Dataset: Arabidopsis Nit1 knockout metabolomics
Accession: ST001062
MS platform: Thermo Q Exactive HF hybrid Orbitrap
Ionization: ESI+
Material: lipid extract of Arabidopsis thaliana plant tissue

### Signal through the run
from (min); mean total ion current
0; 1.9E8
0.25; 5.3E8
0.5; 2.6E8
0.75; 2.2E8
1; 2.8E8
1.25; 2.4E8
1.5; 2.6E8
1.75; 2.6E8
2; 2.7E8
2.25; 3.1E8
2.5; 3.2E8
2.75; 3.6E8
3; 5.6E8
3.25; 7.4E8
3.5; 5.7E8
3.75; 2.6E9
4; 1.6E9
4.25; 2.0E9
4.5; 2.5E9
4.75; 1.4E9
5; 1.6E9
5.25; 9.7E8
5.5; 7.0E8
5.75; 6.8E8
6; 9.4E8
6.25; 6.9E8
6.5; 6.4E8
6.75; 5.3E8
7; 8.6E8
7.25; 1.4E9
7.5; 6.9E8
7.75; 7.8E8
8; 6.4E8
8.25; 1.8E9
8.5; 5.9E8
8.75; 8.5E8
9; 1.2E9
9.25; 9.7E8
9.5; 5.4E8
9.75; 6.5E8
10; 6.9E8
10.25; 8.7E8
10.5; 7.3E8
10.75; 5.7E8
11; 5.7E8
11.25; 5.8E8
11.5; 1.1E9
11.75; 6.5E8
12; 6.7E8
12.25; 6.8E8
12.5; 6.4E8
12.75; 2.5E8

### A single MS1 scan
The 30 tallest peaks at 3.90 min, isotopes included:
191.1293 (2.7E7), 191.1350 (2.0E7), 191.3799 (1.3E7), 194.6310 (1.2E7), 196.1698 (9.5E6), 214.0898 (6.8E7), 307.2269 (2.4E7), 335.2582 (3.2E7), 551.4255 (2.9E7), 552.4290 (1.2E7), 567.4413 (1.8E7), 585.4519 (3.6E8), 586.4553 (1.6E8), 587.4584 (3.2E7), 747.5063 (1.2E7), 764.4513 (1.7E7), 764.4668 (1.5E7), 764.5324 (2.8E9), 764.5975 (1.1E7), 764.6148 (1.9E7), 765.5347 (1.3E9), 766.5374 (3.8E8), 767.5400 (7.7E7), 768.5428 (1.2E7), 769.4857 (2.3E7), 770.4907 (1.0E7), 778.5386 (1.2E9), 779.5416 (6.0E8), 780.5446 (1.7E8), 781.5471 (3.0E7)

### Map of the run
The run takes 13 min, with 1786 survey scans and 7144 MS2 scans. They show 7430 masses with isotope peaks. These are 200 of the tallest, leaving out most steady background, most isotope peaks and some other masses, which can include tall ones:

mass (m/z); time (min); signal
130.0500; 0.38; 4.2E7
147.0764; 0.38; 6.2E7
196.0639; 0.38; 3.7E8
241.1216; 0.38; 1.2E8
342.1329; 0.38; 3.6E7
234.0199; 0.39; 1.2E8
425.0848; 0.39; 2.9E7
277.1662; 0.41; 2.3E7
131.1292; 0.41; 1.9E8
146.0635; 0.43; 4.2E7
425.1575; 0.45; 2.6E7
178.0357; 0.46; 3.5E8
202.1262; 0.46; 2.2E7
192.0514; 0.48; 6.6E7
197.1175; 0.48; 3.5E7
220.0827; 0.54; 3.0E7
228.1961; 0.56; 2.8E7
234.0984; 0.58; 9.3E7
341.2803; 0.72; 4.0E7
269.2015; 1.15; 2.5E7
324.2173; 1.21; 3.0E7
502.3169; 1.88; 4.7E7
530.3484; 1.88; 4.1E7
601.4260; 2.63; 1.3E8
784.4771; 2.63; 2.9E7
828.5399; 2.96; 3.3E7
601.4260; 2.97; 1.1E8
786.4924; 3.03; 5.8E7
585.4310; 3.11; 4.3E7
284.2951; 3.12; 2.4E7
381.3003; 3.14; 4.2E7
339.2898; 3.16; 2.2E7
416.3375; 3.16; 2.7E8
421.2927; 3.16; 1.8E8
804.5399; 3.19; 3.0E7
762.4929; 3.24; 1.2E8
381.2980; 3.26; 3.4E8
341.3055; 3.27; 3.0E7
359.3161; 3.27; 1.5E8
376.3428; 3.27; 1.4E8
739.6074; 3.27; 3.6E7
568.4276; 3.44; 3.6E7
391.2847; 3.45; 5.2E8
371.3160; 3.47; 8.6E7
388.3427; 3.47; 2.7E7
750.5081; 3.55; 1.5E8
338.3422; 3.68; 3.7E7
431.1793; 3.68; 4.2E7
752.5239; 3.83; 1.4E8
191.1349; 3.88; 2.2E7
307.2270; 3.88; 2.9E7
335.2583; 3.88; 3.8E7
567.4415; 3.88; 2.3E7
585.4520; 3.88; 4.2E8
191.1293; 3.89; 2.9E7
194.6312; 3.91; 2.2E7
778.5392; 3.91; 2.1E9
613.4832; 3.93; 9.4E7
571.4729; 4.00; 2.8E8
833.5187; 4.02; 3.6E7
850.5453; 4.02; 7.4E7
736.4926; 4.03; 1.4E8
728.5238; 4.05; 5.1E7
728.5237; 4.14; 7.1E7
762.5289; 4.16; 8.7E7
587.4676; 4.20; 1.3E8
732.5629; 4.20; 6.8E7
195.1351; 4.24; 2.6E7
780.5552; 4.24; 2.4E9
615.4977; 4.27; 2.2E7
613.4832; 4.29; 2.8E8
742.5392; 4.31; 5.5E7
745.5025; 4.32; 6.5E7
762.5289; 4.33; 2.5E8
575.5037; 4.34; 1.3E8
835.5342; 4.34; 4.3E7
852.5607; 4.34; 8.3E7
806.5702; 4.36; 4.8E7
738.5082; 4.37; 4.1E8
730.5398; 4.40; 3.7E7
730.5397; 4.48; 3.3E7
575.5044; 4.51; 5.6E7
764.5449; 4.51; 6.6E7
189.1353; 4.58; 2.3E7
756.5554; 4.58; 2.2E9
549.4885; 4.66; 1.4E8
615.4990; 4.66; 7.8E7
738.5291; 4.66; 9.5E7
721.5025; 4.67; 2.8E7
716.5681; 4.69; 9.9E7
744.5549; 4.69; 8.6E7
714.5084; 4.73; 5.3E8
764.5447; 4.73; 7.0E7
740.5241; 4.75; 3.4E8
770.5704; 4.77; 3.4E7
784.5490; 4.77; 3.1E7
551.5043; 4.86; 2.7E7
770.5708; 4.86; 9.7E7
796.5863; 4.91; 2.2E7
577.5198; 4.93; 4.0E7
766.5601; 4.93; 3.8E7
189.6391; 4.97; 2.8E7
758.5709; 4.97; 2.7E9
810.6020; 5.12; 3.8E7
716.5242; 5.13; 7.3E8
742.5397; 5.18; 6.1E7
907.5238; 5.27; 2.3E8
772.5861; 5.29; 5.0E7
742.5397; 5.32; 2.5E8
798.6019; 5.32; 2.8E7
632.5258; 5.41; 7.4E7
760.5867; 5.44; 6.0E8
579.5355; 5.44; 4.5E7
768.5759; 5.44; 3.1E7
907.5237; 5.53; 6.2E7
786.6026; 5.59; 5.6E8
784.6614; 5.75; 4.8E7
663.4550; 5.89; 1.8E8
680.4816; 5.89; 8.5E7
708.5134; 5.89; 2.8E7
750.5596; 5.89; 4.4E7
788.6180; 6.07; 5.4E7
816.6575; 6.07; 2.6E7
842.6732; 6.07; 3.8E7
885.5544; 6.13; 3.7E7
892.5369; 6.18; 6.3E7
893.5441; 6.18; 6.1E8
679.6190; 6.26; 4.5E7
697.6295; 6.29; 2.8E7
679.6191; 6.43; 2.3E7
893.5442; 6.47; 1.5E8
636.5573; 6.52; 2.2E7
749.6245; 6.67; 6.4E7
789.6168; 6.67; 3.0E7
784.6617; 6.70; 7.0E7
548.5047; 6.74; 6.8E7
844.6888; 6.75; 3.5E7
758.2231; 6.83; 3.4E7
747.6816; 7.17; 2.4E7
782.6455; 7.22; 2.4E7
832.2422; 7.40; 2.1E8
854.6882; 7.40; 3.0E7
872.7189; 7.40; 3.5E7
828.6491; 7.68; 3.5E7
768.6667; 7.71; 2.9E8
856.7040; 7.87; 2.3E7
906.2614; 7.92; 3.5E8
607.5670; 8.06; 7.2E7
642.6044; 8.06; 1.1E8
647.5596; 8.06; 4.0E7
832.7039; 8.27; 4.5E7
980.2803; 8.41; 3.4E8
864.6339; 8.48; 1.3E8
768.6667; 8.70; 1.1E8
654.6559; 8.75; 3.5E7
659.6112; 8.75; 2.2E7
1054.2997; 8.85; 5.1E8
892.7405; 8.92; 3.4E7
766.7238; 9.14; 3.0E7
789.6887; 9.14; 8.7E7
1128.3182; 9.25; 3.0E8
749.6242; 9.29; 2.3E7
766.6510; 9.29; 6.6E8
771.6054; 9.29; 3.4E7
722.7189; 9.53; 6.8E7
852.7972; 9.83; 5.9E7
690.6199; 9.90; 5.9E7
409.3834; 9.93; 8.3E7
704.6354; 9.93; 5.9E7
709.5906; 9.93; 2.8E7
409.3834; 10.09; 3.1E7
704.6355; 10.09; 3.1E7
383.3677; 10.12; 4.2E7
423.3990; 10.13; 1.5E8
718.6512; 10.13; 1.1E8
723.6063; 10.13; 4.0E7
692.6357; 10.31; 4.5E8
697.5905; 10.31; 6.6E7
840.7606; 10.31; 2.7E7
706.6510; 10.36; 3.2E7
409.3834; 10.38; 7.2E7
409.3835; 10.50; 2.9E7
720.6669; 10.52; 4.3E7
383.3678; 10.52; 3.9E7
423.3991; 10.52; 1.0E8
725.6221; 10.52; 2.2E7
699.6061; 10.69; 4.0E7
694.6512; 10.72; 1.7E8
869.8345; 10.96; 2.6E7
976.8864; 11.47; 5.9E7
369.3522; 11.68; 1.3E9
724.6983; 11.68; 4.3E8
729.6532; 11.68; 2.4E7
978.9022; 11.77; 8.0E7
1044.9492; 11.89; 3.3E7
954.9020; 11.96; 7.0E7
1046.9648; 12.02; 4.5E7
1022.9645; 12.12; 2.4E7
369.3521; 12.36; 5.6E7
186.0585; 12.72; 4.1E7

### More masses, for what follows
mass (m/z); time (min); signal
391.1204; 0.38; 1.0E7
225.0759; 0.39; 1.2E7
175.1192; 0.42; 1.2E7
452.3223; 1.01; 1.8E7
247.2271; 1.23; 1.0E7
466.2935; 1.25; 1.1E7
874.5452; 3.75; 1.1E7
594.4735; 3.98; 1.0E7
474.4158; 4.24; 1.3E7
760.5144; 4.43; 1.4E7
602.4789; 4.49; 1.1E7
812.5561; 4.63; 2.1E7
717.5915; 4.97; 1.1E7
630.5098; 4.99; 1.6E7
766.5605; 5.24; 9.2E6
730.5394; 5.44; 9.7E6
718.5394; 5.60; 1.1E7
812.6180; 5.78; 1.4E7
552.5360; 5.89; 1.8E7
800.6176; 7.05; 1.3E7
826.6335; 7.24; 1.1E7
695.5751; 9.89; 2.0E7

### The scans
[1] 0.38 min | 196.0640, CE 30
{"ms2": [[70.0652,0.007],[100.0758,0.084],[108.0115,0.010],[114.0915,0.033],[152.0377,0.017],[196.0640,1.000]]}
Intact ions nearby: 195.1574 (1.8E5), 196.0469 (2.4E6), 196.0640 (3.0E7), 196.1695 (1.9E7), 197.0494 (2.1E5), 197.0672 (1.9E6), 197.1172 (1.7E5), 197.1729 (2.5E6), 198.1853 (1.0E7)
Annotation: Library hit: MES; C6H13NO4S; [M+H]+; O=S(=O)(O)CCN1CCOCC1.
Annotated peaks:
  196.0640 precursor
  152.0377 C4H10NO3S+ (loss of C2H4O)
  114.0915 C6H12NO+ (*CCN1CCOCC1)
  108.0115 C2H6NO2S+ (loss of C4H8O2)
  100.0758 C5H10NO+ methylene-morpholinium
  70.0652 C4H8N+

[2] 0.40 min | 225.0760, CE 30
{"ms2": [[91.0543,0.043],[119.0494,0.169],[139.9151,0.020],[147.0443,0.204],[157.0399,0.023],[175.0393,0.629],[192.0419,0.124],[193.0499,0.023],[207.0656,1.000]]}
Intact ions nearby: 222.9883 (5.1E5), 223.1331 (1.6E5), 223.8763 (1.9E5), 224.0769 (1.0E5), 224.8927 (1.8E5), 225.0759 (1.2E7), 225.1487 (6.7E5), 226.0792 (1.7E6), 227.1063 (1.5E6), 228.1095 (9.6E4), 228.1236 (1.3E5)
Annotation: [M+H]+ of Sinapic acid (C11H12O5); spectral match. COc1cc(C=CC(=O)O)cc(OC)c1O.
Annotated peaks:
  207.0656 C11H11O4+ (loss of H2O)
  192.0419 C10H8O4+•
  175.0393 C10H7O3+
  147.0443 C9H7O2+ coumaroyl acylium
  119.0494 C8H7O+
  91.0543 C7H7+ benzyl/tropylium

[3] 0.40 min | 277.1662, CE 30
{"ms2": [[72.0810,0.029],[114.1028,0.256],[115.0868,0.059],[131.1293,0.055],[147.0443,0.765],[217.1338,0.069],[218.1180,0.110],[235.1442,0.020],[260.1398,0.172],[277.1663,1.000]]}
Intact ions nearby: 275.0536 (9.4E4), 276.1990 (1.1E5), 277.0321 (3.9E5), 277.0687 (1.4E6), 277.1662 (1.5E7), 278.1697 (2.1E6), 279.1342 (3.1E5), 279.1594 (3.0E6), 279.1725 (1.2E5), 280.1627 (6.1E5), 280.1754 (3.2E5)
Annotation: Formula C14H20N4O2, ion [M+H]+. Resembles Coumaroyl agmatine (NC(N)=NCCCCNC(=O)C=Cc1ccc(O)cc1) but not peak for peak; possibly an isomer.
Annotated peaks:
  277.1663 precursor
  260.1398 C14H18N3O2+ (loss of NH3)
  235.1442 C13H19N2O2+ (loss of CH2N2)
  218.1180 C13H16NO2+ (loss of CH5N3)
  217.1338 C13H17N2O+ (loss of CH4N2O)
  147.0443 C9H7O2+
  131.1293 C5H15N4+
  115.0868 C5H11N2O+
  114.1028 C5H12N3+
  72.0810 C4H10N+

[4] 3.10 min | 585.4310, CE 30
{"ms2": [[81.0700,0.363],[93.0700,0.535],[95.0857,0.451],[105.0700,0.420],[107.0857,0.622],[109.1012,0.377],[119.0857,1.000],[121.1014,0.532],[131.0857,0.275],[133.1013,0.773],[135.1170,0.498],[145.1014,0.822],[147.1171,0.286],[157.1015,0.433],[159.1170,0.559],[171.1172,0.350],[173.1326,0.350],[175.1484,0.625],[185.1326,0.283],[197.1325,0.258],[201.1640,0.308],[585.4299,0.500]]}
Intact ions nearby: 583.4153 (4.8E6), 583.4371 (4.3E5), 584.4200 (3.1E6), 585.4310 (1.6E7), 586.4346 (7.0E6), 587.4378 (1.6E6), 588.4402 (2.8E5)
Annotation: C40H56O3, [M+H]+: Antheraxanthin or an isomer (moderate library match). CC(C=CC=C(C)C=CC1=C(C)CC(O)CC1(C)C)=CC=CC=C(C)C=CC=C(C)C=CC12OC1(C)CC(O)CC2(C)C.
Annotated peaks:
  585.4299 precursor
  201.1640 C15H21+
  197.1325 C15H17+
  185.1326 C14H17+
  175.1484 C13H19+
  173.1326 C13H17+
  171.1172 C13H15+
  159.1170 C12H15+
  157.1015 C12H13+
  147.1171 C11H15+
  145.1014 C11H13+
  135.1170 C10H15+
  133.1013 C10H13+
  131.0857 C10H11+
  119.0857 C9H11+
  109.1012 C8H13+
  107.0857 C8H11+
  105.0700 C8H9+
  95.0857 C7H11+
  93.0700 C7H9+

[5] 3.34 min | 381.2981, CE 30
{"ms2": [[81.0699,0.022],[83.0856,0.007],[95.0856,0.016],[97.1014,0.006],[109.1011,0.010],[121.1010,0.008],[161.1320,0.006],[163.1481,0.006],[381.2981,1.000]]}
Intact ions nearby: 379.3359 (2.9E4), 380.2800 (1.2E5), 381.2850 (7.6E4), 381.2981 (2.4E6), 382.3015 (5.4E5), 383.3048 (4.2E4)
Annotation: Likely the lipid MG 18:0 (C21H42O4, [M+Na]+). Another ion of the same compound would help confirm this.
Annotated peaks:
  381.2981 precursor
  163.1481 C12H19+
  161.1320 C12H17+
  109.1011 C8H13+
  97.1014 C7H13+
  95.0856 C7H11+
  83.0856 C6H11+
  81.0699 C6H9+

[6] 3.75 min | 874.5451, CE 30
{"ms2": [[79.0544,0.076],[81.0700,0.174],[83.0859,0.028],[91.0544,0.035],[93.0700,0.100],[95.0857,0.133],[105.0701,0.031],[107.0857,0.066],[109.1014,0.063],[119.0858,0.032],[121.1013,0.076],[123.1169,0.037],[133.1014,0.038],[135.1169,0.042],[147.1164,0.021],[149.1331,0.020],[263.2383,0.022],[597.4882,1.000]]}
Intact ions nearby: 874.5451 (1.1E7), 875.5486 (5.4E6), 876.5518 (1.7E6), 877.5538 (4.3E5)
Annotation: PI 36:5, C45H77O13P, [M+NH4]+; phosphatidylinositol by its class-specific fragments. Sum composition; the individual chains are not resolved.
Annotated peaks:
  597.4882 C39H65O4+
  135.1169 C10H15+
  109.1014 C8H13+
  107.0857 C8H11+
  95.0857 C7H11+
  93.0700 C7H9+
  81.0700 C6H9+
  79.0544 C6H7+

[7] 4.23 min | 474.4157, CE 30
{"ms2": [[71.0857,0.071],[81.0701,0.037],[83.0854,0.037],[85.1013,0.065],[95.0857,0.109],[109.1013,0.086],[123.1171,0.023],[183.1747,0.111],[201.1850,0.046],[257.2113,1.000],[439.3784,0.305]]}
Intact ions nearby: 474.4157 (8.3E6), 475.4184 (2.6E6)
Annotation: DG 12:0_12:0, C27H52O5, [M+NH4]+; diacylglycerol by its class-specific fragments.
Annotated peaks:
  439.3784 C27H51O4+ (loss of H2O + NH3)
  257.2113 C15H29O3+
  201.1850 C12H25O2+
  183.1747 C12H23O+
  109.1013 C8H13+
  95.0857 C7H11+
  85.1013 C6H13+
  71.0857 C5H11+

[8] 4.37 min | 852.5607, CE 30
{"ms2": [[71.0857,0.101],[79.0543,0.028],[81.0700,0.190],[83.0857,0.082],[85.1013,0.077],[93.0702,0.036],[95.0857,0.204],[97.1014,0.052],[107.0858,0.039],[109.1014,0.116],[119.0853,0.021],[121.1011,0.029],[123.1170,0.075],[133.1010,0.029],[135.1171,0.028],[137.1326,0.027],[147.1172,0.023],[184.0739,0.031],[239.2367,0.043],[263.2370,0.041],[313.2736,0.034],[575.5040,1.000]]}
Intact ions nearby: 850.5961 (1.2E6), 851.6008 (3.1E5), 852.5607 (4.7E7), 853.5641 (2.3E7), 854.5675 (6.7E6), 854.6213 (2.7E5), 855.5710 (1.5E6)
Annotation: Lipid: PI 34:2 (C43H79O13P, [M+NH4]+).
Annotated peaks:
  575.5040 C37H67O4+
  263.2370 C18H31O+
  239.2367 C16H31O+
  123.1170 C9H15+
  109.1014 C8H13+
  97.1014 C7H13+
  95.0857 C7H11+
  85.1013 C6H13+
  83.0857 C6H11+
  81.0700 C6H9+
  71.0857 C5H11+

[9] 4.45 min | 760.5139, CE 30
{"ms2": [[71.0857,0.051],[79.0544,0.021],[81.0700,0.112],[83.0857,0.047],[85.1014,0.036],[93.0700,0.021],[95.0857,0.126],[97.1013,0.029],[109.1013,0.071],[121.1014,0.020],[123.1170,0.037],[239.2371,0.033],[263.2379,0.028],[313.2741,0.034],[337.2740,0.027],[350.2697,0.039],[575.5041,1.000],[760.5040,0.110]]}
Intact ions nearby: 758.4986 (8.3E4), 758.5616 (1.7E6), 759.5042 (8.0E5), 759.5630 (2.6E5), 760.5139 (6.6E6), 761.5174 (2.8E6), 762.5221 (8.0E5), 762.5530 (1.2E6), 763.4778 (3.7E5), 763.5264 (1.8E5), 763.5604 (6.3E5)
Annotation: [M+H]+ of PS 34:2, C40H74NO10P (rule-based lipid annotation).
Annotated peaks:
  575.5041 C37H67O4+
  109.1013 C8H13+
  95.0857 C7H11+
  83.0857 C6H11+
  81.0700 C6H9+
  71.0857 C5H11+

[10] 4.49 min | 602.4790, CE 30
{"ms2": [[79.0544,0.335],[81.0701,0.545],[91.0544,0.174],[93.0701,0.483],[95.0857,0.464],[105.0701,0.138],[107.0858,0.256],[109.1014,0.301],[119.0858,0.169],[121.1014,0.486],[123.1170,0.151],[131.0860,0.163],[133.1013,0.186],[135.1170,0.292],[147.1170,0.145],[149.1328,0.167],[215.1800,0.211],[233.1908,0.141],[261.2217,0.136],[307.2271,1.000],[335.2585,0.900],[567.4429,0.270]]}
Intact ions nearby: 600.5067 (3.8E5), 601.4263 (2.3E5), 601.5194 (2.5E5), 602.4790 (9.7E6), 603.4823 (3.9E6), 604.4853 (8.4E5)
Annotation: Lipid: DG 16:3_18:3 (C37H60O5, [M+NH4]+).
Annotated peaks:
  567.4429 C37H59O4+ (loss of H2O + NH3)
  335.2585 C21H35O3+
  307.2271 C19H31O3+
  261.2217 C18H29O+
  233.1908 C16H25O+
  215.1800 C16H23+
  149.1328 C11H17+
  147.1170 C11H15+
  135.1170 C10H15+
  133.1013 C10H13+
  131.0860 C10H11+
  123.1170 C9H15+
  119.0858 C9H11+
  109.1014 C8H13+
  107.0858 C8H11+
  105.0701 C8H9+
  95.0857 C7H11+
  93.0701 C7H9+
  91.0544 C7H7+
  81.0701 C6H9+
  79.0544 C6H7+

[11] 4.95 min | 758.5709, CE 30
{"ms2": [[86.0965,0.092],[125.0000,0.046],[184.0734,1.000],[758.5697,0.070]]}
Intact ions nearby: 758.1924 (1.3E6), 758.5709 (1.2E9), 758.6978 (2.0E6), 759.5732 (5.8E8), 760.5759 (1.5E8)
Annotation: Lipid PC 34:2 (C42H80NO8P, [M+H]+); chains and positions are not fixed.
Annotated peaks:
  758.5697 precursor
  184.0734 C5H15NO4P+
  125.0000 C2H6O4P+
  86.0965 C5H12N+

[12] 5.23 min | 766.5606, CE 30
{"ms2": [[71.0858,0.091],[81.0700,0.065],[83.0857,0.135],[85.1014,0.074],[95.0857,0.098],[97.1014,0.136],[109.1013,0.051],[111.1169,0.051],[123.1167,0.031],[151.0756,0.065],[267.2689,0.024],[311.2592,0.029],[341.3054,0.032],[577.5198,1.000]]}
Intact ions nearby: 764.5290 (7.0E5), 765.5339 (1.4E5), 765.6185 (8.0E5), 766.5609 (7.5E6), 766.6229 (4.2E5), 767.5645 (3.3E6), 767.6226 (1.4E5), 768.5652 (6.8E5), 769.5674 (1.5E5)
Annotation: phosphatidylglycerol (or its isomer BMP); PG 34:1; C40H77O10P; [M+NH4]+.
Annotated peaks:
  577.5198 C37H69O4+
  151.0756 C9H11O2+
  111.1169 C8H15+
  109.1013 C8H13+
  97.1014 C7H13+
  95.0857 C7H11+
  85.1014 C6H13+
  83.0857 C6H11+
  81.0700 C6H9+
  71.0858 C5H11+

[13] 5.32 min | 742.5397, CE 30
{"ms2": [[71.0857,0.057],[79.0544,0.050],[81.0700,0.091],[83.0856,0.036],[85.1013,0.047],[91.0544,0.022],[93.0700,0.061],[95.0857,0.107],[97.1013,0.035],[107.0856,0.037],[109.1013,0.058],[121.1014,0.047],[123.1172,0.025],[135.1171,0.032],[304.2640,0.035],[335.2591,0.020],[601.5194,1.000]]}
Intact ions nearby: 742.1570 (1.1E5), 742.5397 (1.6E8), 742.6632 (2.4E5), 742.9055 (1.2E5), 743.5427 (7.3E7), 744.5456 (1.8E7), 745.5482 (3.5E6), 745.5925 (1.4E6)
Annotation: PE 36:3, C41H76NO8P, [M+H]+; phosphatidylethanolamine by its class-specific fragments.
Annotated peaks:
  601.5194 C39H69O4+
  109.1013 C8H13+
  95.0857 C7H11+
  93.0700 C7H9+
  85.1013 C6H13+
  81.0700 C6H9+
  79.0544 C6H7+
  71.0857 C5H11+

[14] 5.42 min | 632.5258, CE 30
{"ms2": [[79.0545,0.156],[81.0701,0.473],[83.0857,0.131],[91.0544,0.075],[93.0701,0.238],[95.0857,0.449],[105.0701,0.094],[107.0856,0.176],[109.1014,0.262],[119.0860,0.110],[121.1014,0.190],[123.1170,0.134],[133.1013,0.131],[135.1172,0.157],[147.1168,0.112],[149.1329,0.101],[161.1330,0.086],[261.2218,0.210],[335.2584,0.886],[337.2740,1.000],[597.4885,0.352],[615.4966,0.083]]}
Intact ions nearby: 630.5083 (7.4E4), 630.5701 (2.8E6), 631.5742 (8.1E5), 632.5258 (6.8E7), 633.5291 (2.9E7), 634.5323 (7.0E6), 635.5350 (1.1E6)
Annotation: The fragments point to diacylglycerol: DG 18:2_18:3, C39H66O5, [M+NH4]+.
Annotated peaks:
  597.4885 C39H65O4+ (loss of H2O + NH3)
  337.2740 C21H37O3+
  335.2584 C21H35O3+
  261.2218 C18H29O+
  161.1330 C12H17+
  149.1329 C11H17+
  147.1168 C11H15+
  135.1172 C10H15+
  133.1013 C10H13+
  123.1170 C9H15+
  119.0860 C9H11+
  109.1014 C8H13+
  107.0856 C8H11+
  105.0701 C8H9+
  95.0857 C7H11+
  93.0701 C7H9+
  91.0544 C7H7+
  83.0857 C6H11+
  81.0701 C6H9+
  79.0545 C6H7+

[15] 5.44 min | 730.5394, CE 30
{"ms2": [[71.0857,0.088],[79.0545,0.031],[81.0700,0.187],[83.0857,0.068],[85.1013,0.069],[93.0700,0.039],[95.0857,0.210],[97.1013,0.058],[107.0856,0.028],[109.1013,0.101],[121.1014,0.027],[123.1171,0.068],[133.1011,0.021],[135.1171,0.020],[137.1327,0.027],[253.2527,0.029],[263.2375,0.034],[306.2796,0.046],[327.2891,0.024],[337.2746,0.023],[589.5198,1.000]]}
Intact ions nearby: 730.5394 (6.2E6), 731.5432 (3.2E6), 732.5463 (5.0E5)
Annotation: Level 3: PE 35:2 | C40H76NO8P | [M+H]+.
Annotated peaks:
  589.5198 C38H69O4+
  306.2796 C20H36NO+
  123.1171 C9H15+
  109.1013 C8H13+
  97.1013 C7H13+
  95.0857 C7H11+
  85.1013 C6H13+
  83.0857 C6H11+
  81.0700 C6H9+
  71.0857 C5H11+

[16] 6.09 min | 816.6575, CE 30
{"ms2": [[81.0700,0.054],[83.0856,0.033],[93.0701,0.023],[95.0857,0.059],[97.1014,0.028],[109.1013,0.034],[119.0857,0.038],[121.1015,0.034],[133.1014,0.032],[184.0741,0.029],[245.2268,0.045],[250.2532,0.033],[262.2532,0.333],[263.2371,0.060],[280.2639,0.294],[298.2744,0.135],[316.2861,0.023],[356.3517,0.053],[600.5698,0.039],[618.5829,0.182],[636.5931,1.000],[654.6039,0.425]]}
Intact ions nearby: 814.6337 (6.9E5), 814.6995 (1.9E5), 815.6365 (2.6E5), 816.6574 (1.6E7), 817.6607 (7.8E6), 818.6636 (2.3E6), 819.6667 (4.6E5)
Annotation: A weak lead: HexCer 40:1;O4, C46H89NO10, [M+H]+.
Annotated peaks:
  654.6039 C40H80NO5+
  636.5931 C40H78NO4+
  618.5829 C40H76NO3+
  298.2744 C18H36NO2+
  280.2639 C18H34NO+
  263.2371 C18H31O+
  262.2532 C18H32N+
  245.2268 C18H29+
  95.0857 C7H11+
  81.0700 C6H9+

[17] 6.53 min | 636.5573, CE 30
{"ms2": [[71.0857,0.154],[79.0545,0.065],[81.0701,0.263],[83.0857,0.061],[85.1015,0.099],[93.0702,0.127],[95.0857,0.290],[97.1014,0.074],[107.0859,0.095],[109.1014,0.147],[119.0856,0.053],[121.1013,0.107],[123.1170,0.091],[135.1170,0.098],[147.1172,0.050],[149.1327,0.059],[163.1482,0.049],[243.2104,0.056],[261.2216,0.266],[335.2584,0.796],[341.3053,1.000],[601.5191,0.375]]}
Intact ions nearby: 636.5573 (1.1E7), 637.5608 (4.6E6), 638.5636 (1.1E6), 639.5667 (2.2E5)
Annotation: diacylglycerol; DG 18:0_18:3; C39H70O5; [M+NH4]+.
Annotated peaks:
  601.5191 C39H69O4+ (loss of H2O + NH3)
  341.3053 C21H41O3+
  335.2584 C21H35O3+
  261.2216 C18H29O+
  243.2104 C18H27+
  163.1482 C12H19+
  149.1327 C11H17+
  147.1172 C11H15+
  135.1170 C10H15+
  123.1170 C9H15+
  119.0856 C9H11+
  109.1014 C8H13+
  107.0859 C8H11+
  97.1014 C7H13+
  95.0857 C7H11+
  93.0702 C7H9+
  85.1015 C6H13+
  83.0857 C6H11+
  81.0701 C6H9+
  79.0545 C6H7+
  71.0857 C5H11+

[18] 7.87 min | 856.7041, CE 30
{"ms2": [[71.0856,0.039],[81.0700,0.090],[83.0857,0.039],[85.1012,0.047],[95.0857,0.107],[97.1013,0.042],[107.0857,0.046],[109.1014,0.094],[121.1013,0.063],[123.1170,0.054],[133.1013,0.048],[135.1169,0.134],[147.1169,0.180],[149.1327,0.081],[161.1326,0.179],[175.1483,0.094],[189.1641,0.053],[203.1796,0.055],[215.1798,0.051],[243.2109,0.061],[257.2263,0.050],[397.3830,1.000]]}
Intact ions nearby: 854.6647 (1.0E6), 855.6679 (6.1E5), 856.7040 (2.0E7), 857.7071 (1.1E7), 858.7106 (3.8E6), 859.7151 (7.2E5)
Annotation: [M+NH4]+ of C53H90O7; a weak lead is CCCCCCC=CCC=CCCCCCCC(=O)OCC1OC(OC2CCC3(C)C(=CCC4C3CCC3(C)C(C(C)CCC(CC)C(C)C)CCC43)C2)C(O)C(O)C1O or something close to it.
Annotated peaks:
  397.3830 C29H49+
  257.2263 C19H29+
  243.2109 C18H27+
  215.1798 C16H23+
  203.1796 C15H23+
  189.1641 C14H21+
  175.1483 C13H19+
  161.1326 C12H17+
  149.1327 C11H17+
  147.1169 C11H15+
  135.1169 C10H15+
  133.1013 C10H13+
  123.1170 C9H15+
  109.1014 C8H13+
  107.0857 C8H11+
  97.1013 C7H13+
  95.0857 C7H11+
  85.1012 C6H13+
  81.0700 C6H9+
Ranked candidates for C53H90O7 [M+NH4]+:
  CCCCCCC=CCC=CCCCCCCC(=O)OCC1OC(OC2CCC3(C)C(=CCC4C3CCC3(C)C(C(C)CCC(CC)C(C)C)CCC43)C2)C(O)C(O)C1O 21%
  CCCCCC=CCC=CCCCCCCCC(=O)OC1C(O)C(CO)OC(OC2CCC3(C)C(=CCC4C3CCC3(C)C(C(C)CCC(CC)C(C)C)CCC43)C2)C1O 5%
  not listed 74%

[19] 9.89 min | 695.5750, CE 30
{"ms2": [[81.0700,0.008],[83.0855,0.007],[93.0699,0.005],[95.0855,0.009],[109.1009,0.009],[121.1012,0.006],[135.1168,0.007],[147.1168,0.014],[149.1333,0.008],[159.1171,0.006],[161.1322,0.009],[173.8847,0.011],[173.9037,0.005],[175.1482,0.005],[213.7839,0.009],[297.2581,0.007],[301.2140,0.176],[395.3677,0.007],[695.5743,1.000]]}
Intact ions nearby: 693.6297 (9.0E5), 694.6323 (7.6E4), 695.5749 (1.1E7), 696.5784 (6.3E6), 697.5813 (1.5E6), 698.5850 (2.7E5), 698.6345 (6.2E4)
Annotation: [M+Na]+ of C47H76O2; probably SE 29:2/18:3, CCC=CCC=CCC=CCCCCCCCC(=O)OC1CCC2(C)C(=CCC3C2CCC2(C)C(C(C)C=CC(CC)C(C)C)CCC32)C1 or a near isomer.
Annotated peaks:
  695.5743 precursor
  301.2140 C18H30NaO2+
  161.1322 C12H17+
  149.1333 C11H17+
  147.1168 C11H15+
  109.1009 C8H13+
  95.0855 C7H11+
  81.0700 C6H9+
Ranked candidates for C47H76O2 [M+Na]+:
  SE 29:2/18:3, CCC=CCC=CCC=CCCCCCCCC(=O)OC1CCC2(C)C(=CCC3C2CCC2(C)C(C(C)C=CC(CC)C(C)C)CCC32)C1 37%
  not listed 63%

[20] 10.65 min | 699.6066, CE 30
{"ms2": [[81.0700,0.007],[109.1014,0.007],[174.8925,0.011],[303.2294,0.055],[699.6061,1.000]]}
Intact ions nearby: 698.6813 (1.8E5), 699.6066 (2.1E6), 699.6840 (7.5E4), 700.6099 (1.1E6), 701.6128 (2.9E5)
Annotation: [M+Na]+ of C47H80O2; probably SE 29:1/18:2, CCCCCC=CCC=CCCCCCCCC(=O)OC1CCC2(C)C(=CCC3C2CCC2(C)C(C(C)CCC(CC)C(C)C)CCC32)C1 or a near isomer. Another ion of the same compound would help confirm this.
Annotated peaks:
  699.6061 precursor
  303.2294 C18H32NaO2+
  109.1014 C8H13+
  81.0700 C6H9+

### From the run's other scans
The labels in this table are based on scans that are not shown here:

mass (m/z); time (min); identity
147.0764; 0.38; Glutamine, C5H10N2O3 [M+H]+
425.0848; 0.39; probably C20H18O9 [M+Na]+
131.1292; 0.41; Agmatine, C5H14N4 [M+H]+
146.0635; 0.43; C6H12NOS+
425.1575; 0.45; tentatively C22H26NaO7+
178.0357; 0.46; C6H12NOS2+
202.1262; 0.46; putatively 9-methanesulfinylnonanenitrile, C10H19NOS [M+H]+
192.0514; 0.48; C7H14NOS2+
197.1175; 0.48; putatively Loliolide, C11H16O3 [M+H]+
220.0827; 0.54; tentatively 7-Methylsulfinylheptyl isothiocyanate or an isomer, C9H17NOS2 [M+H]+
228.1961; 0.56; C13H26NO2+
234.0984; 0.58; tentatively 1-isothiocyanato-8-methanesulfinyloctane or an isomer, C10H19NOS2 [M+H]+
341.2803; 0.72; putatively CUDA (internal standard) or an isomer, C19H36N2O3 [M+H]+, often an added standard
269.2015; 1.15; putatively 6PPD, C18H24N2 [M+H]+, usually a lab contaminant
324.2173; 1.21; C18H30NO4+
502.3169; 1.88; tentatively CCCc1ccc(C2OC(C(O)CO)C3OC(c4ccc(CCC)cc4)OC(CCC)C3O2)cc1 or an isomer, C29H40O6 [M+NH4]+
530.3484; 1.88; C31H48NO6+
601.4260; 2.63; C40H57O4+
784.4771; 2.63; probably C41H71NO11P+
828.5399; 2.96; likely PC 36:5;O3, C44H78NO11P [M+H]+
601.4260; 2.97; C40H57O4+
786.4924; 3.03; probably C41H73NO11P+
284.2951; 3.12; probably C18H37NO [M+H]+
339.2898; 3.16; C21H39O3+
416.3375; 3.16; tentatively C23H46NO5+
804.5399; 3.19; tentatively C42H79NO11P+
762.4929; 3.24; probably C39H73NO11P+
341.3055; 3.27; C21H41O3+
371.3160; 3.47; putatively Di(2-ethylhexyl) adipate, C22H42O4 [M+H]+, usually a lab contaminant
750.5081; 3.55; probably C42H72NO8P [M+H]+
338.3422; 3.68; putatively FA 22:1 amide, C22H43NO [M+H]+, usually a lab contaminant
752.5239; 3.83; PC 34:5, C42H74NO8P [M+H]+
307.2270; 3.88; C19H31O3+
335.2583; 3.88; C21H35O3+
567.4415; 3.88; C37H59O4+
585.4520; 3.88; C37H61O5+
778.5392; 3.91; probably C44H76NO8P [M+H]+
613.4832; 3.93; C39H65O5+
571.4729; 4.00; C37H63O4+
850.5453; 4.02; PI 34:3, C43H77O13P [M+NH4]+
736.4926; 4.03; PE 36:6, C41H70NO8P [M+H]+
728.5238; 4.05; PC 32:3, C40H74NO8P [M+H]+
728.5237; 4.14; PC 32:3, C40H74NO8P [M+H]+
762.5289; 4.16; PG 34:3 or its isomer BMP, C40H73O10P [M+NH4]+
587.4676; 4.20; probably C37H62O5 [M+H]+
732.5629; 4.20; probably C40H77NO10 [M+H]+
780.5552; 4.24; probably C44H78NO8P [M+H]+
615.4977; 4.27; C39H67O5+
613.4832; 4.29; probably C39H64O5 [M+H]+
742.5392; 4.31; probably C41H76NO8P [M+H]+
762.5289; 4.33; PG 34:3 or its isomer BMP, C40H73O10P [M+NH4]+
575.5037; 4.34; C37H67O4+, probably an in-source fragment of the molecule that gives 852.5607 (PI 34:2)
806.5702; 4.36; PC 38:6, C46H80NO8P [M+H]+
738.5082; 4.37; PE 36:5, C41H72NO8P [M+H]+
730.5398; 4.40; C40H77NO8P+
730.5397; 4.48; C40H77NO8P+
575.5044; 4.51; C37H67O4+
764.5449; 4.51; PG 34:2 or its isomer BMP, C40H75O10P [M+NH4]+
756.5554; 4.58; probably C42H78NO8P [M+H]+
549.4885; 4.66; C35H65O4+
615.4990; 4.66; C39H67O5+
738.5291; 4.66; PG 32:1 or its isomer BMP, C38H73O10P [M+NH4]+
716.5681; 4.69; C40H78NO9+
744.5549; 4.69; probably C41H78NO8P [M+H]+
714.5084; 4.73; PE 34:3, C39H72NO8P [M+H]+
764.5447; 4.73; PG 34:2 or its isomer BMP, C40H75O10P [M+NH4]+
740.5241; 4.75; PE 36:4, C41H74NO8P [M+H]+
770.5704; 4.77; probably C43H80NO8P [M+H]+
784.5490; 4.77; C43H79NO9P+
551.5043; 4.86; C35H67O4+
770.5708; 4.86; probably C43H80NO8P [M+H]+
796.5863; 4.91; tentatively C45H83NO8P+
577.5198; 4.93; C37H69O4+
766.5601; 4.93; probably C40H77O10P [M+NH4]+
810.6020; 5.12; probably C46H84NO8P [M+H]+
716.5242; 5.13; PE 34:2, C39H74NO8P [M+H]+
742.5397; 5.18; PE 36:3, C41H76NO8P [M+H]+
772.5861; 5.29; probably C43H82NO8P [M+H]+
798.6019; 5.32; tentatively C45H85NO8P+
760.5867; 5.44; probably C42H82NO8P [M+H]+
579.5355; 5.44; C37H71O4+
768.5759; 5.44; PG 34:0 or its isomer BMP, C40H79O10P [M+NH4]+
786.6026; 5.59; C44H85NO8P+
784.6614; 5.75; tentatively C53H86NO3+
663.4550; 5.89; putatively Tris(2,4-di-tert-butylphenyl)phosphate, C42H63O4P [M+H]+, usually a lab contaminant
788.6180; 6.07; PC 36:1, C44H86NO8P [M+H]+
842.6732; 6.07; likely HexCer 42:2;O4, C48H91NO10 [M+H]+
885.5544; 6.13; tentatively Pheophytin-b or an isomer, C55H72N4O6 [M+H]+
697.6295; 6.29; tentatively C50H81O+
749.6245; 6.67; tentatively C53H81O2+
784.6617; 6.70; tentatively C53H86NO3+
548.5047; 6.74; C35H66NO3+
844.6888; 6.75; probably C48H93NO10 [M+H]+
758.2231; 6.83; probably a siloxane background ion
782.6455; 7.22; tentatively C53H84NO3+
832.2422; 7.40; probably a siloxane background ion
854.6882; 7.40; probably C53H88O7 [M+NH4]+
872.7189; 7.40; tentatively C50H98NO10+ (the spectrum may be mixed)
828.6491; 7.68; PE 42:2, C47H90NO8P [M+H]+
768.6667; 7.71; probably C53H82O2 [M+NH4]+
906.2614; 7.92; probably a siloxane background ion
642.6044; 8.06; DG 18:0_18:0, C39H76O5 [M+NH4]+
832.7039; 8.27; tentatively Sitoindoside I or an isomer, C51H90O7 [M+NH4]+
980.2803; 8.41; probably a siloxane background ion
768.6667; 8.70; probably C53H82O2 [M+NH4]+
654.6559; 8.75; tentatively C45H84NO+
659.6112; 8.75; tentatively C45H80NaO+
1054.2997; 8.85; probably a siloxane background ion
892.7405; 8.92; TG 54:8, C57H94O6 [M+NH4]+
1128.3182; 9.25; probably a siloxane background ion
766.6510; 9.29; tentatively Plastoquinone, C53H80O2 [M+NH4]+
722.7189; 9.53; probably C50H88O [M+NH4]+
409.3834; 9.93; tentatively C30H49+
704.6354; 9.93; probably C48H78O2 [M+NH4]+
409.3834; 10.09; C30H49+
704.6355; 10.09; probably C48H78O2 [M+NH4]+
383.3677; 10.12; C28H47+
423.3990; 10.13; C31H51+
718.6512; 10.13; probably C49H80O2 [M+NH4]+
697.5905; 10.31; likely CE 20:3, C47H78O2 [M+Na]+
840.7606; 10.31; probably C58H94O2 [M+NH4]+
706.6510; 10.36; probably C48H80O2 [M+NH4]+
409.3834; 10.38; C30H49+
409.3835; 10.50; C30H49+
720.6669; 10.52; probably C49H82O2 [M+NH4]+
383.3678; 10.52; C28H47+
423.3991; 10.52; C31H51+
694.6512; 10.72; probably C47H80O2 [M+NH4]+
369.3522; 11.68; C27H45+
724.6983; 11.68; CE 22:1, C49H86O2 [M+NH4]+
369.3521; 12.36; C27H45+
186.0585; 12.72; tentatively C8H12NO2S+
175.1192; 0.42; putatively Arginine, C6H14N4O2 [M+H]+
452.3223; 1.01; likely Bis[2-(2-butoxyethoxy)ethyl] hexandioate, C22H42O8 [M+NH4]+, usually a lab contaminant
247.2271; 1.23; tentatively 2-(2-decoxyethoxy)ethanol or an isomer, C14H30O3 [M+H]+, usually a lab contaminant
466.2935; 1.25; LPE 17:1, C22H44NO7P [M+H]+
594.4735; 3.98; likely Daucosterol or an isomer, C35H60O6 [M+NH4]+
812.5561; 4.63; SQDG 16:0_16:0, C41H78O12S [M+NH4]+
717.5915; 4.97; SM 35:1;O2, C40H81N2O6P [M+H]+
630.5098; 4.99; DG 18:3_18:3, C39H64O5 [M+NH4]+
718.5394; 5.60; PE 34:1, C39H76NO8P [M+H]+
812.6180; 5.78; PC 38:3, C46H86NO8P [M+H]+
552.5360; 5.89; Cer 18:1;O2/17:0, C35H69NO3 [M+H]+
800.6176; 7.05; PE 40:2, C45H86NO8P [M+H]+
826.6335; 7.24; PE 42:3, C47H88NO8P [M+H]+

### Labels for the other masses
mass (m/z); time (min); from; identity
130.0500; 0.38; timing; probably [M+H-NH3]+ of the molecule that gives 147.0764 (Glutamine)
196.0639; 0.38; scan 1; putatively MES, C6H13NO4S [M+H]+, usually a lab contaminant
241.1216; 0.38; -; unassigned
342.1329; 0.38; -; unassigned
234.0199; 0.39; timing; probably [M+K]+ of the molecule that gives 196.0639 (putatively MES), usually a lab contaminant
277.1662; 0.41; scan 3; tentatively Coumaroyl agmatine or an isomer, C14H20N4O2 [M+H]+
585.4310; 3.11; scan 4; tentatively Antheraxanthin or an isomer, C40H56O3 [M+H]+
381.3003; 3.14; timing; probably [M+H-H2O]+ of the molecule that gives 416.3375 (tentatively C23H42O5)
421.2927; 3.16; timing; probably [M+Na]+ of the molecule that gives 416.3375 (tentatively C23H42O5)
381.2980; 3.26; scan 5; likely MG 18:0, C21H42O4 [M+Na]+
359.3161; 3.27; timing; probably [M+H]+ of the molecule that gives 381.2980 (likely MG 18:0)
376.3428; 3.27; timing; probably [M+NH4]+ of the molecule that gives 381.2980 (likely MG 18:0)
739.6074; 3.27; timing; probably [2M+Na]+ of the molecule that gives 381.2980 (likely MG 18:0)
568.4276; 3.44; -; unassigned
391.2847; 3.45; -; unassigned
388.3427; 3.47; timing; probably [M+NH4]+ of the molecule that gives 371.3160 (putatively Di(2-ethylhexyl) adipate), usually a lab contaminant
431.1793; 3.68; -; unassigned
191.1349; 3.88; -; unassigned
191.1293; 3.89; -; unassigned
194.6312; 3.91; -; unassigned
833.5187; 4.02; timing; probably [M+H]+ of the molecule that gives 850.5453 (PI 34:3)
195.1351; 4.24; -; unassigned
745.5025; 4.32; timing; probably [M+H]+ of the molecule that gives 762.5289 (PG 34:3 or its isomer BMP)
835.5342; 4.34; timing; probably [M+H]+ of the molecule that gives 852.5607 (PI 34:2)
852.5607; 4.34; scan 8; PI 34:2, C43H79O13P [M+NH4]+
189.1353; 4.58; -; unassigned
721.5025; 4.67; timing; probably [M+H]+ of the molecule that gives 738.5291 (PG 32:1 or its isomer BMP)
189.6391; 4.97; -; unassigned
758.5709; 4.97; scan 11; PC 34:2, C42H80NO8P [M+H]+
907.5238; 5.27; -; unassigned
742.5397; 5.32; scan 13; PE 36:3, C41H76NO8P [M+H]+
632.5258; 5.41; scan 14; DG 18:2_18:3, C39H66O5 [M+NH4]+
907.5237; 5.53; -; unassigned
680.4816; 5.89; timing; probably [M+NH4]+ of the molecule that gives 663.4550 (putatively Tris(2,4-di-tert-butylphenyl)phosphate), usually a lab contaminant
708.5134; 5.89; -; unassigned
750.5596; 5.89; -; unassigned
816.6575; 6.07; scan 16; tentatively HexCer 40:1;O4, C46H89NO10 [M+H]+
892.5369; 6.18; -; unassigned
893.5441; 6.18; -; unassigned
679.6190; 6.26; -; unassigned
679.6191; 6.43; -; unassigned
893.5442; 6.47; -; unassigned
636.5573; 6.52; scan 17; DG 18:0_18:3, C39H70O5 [M+NH4]+
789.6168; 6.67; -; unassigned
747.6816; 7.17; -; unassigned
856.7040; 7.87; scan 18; tentatively CCCCCCC=CCC=CCCCCCCC(=O)OCC1OC(OC2CCC3(C)C(=CCC4C3CCC3(C)C(C(C)CCC(CC)C(C)C)CCC43)C2)C(O)C(O)C1O or an isomer, C53H90O7 [M+NH4]+
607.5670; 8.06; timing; probably [M+H-H2O]+ of the molecule that gives 642.6044 (DG 18:0_18:0)
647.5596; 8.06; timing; probably [M+Na]+ of the molecule that gives 642.6044 (DG 18:0_18:0)
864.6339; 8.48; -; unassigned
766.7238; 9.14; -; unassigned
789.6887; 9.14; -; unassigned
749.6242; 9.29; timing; probably [M+H]+ of the molecule that gives 766.6510 (tentatively Plastoquinone)
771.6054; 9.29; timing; probably [M+Na]+ of the molecule that gives 766.6510 (tentatively Plastoquinone)
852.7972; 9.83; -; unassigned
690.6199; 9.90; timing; probably [M+NH4]+ of the molecule that gives 695.5751 (likely SE 29:2/18:3 or an isomer)
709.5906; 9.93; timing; probably [M+Na]+ of the molecule that gives 704.6354 (C48H78O2)
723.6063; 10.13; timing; probably [M+Na]+ of the molecule that gives 718.6512 (C49H80O2)
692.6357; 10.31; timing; probably [M+NH4]+ of the molecule that gives 697.5905 (likely CE 20:3)
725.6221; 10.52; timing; probably [M+Na]+ of the molecule that gives 720.6669 (C49H82O2)
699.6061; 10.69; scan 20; likely SE 29:1/18:2 or an isomer, C47H80O2 [M+Na]+
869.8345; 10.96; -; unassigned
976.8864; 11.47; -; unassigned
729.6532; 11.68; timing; probably [M+Na]+ of the molecule that gives 724.6983 (CE 22:1)
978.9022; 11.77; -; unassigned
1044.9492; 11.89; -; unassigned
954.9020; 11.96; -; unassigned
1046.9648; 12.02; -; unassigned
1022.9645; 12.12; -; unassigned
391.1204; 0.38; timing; probably [2M+H]+ of the molecule that gives 196.0639 (putatively MES), usually a lab contaminant
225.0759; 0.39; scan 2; putatively Sinapic acid, C11H12O5 [M+H]+
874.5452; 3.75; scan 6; PI 36:5, C45H77O13P [M+NH4]+
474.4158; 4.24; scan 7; DG 12:0_12:0, C27H52O5 [M+NH4]+
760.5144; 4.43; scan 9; PS 34:2, C40H74NO10P [M+H]+
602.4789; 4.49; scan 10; DG 16:3_18:3, C37H60O5 [M+NH4]+
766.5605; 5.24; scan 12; PG 34:1 or its isomer BMP, C40H77O10P [M+NH4]+
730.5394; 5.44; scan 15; PE 35:2, C40H76NO8P [M+H]+
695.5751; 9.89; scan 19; likely SE 29:2/18:3 or an isomer, C47H76O2 [M+Na]+

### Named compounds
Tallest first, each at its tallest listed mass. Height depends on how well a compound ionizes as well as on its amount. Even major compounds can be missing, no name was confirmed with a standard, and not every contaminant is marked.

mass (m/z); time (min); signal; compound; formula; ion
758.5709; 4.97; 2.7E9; PC 34:2; C42H80NO8P; [M+H]+
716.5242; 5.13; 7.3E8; PE 34:2; C39H74NO8P; [M+H]+
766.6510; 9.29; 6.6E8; tentatively Plastoquinone; C53H80O2; [M+NH4]+
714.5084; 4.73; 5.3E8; PE 34:3; C39H72NO8P; [M+H]+
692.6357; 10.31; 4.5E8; likely CE 20:3; C47H78O2; probably [M+NH4]+
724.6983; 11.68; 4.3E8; CE 22:1; C49H86O2; [M+NH4]+
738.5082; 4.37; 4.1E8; PE 36:5; C41H72NO8P; [M+H]+
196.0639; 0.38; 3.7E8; putatively MES, usually a lab contaminant; C6H13NO4S; [M+H]+
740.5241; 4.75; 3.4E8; PE 36:4; C41H74NO8P; [M+H]+
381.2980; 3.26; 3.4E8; likely MG 18:0; C21H42O4; [M+Na]+
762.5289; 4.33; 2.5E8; PG 34:3 or its isomer BMP; C40H73O10P; [M+NH4]+
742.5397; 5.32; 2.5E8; PE 36:3; C41H76NO8P; [M+H]+
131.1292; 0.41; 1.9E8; Agmatine; C5H14N4; [M+H]+
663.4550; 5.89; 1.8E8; putatively Tris(2,4-di-tert-butylphenyl)phosphate, usually a lab contaminant; C42H63O4P; [M+H]+
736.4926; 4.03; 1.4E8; PE 36:6; C41H70NO8P; [M+H]+
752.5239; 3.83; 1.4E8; PC 34:5; C42H74NO8P; [M+H]+
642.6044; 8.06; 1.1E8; DG 18:0_18:0; C39H76O5; [M+NH4]+
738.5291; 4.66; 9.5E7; PG 32:1 or its isomer BMP; C38H73O10P; [M+NH4]+
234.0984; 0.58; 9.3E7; tentatively 1-isothiocyanato-8-methanesulfinyloctane or an isomer; C10H19NOS2; [M+H]+
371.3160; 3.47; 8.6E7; putatively Di(2-ethylhexyl) adipate, usually a lab contaminant; C22H42O4; [M+H]+
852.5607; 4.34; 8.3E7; PI 34:2; C43H79O13P; [M+NH4]+
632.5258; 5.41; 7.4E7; DG 18:2_18:3; C39H66O5; [M+NH4]+
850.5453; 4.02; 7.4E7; PI 34:3; C43H77O13P; [M+NH4]+
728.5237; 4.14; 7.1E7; PC 32:3; C40H74NO8P; [M+H]+
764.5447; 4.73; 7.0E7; PG 34:2 or its isomer BMP; C40H75O10P; [M+NH4]+
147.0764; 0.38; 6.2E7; Glutamine; C5H10N2O3; [M+H]+
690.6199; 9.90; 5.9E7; likely SE 29:2/18:3 or an isomer; C47H76O2; probably [M+NH4]+
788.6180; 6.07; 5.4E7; PC 36:1; C44H86NO8P; [M+H]+
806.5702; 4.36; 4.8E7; PC 38:6; C46H80NO8P; [M+H]+
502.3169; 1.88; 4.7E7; tentatively CCCc1ccc(C2OC(C(O)CO)C3OC(c4ccc(CCC)cc4)OC(CCC)C3O2)cc1 or an isomer; C29H40O6; [M+NH4]+
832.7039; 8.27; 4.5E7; tentatively Sitoindoside I or an isomer; C51H90O7; [M+NH4]+
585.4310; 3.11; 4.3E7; tentatively Antheraxanthin or an isomer; C40H56O3; [M+H]+
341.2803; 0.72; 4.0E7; putatively CUDA (internal standard) or an isomer, often an added standard; C19H36N2O3; [M+H]+
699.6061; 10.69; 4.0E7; likely SE 29:1/18:2 or an isomer; C47H80O2; [M+Na]+
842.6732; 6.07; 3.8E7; likely HexCer 42:2;O4; C48H91NO10; [M+H]+
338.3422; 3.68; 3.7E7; putatively FA 22:1 amide, usually a lab contaminant; C22H43NO; [M+H]+
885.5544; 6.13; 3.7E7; tentatively Pheophytin-b or an isomer; C55H72N4O6; [M+H]+
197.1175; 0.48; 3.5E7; putatively Loliolide; C11H16O3; [M+H]+
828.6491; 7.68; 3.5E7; PE 42:2; C47H90NO8P; [M+H]+
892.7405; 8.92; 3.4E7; TG 54:8; C57H94O6; [M+NH4]+
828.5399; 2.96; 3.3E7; likely PC 36:5;O3; C44H78NO11P; [M+H]+
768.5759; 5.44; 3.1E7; PG 34:0 or its isomer BMP; C40H79O10P; [M+NH4]+
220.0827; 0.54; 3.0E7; tentatively 7-Methylsulfinylheptyl isothiocyanate or an isomer; C9H17NOS2; [M+H]+
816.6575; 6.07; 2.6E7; tentatively HexCer 40:1;O4; C46H89NO10; [M+H]+
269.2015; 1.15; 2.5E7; putatively 6PPD, usually a lab contaminant; C18H24N2; [M+H]+
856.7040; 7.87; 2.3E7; tentatively CCCCCCC=CCC=CCCCCCCC(=O)OCC1OC(OC2CCC3(C)C(=CCC4C3CCC3(C)C(C(C)CCC(CC)C(C)C)CCC43)C2)C(O)C(O)C1O or an isomer; C53H90O7; [M+NH4]+
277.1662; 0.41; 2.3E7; tentatively Coumaroyl agmatine or an isomer; C14H20N4O2; [M+H]+
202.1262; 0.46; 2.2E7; putatively 9-methanesulfinylnonanenitrile; C10H19NOS; [M+H]+
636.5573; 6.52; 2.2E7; DG 18:0_18:3; C39H70O5; [M+NH4]+
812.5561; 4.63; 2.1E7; SQDG 16:0_16:0; C41H78O12S; [M+NH4]+
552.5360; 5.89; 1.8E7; Cer 18:1;O2/17:0; C35H69NO3; [M+H]+
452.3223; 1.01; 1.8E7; likely Bis[2-(2-butoxyethoxy)ethyl] hexandioate, usually a lab contaminant; C22H42O8; [M+NH4]+
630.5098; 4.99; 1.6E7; DG 18:3_18:3; C39H64O5; [M+NH4]+
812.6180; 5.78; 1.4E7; PC 38:3; C46H86NO8P; [M+H]+
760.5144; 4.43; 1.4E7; PS 34:2; C40H74NO10P; [M+H]+
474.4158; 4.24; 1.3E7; DG 12:0_12:0; C27H52O5; [M+NH4]+
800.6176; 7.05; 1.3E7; PE 40:2; C45H86NO8P; [M+H]+
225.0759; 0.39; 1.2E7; putatively Sinapic acid; C11H12O5; [M+H]+
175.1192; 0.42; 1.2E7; putatively Arginine; C6H14N4O2; [M+H]+
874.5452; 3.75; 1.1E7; PI 36:5; C45H77O13P; [M+NH4]+
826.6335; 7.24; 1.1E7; PE 42:3; C47H88NO8P; [M+H]+
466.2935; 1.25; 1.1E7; LPE 17:1; C22H44NO7P; [M+H]+
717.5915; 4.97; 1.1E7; SM 35:1;O2; C40H81N2O6P; [M+H]+
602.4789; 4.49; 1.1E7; DG 16:3_18:3; C37H60O5; [M+NH4]+
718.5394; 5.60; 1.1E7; PE 34:1; C39H76NO8P; [M+H]+
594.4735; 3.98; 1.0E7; likely Daucosterol or an isomer; C35H60O6; [M+NH4]+
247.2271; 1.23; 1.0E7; tentatively 2-(2-decoxyethoxy)ethanol or an isomer, usually a lab contaminant; C14H30O3; [M+H]+
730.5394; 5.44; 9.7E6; PE 35:2; C40H76NO8P; [M+H]+
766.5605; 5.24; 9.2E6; PG 34:1 or its isomer BMP; C40H77O10P; [M+NH4]+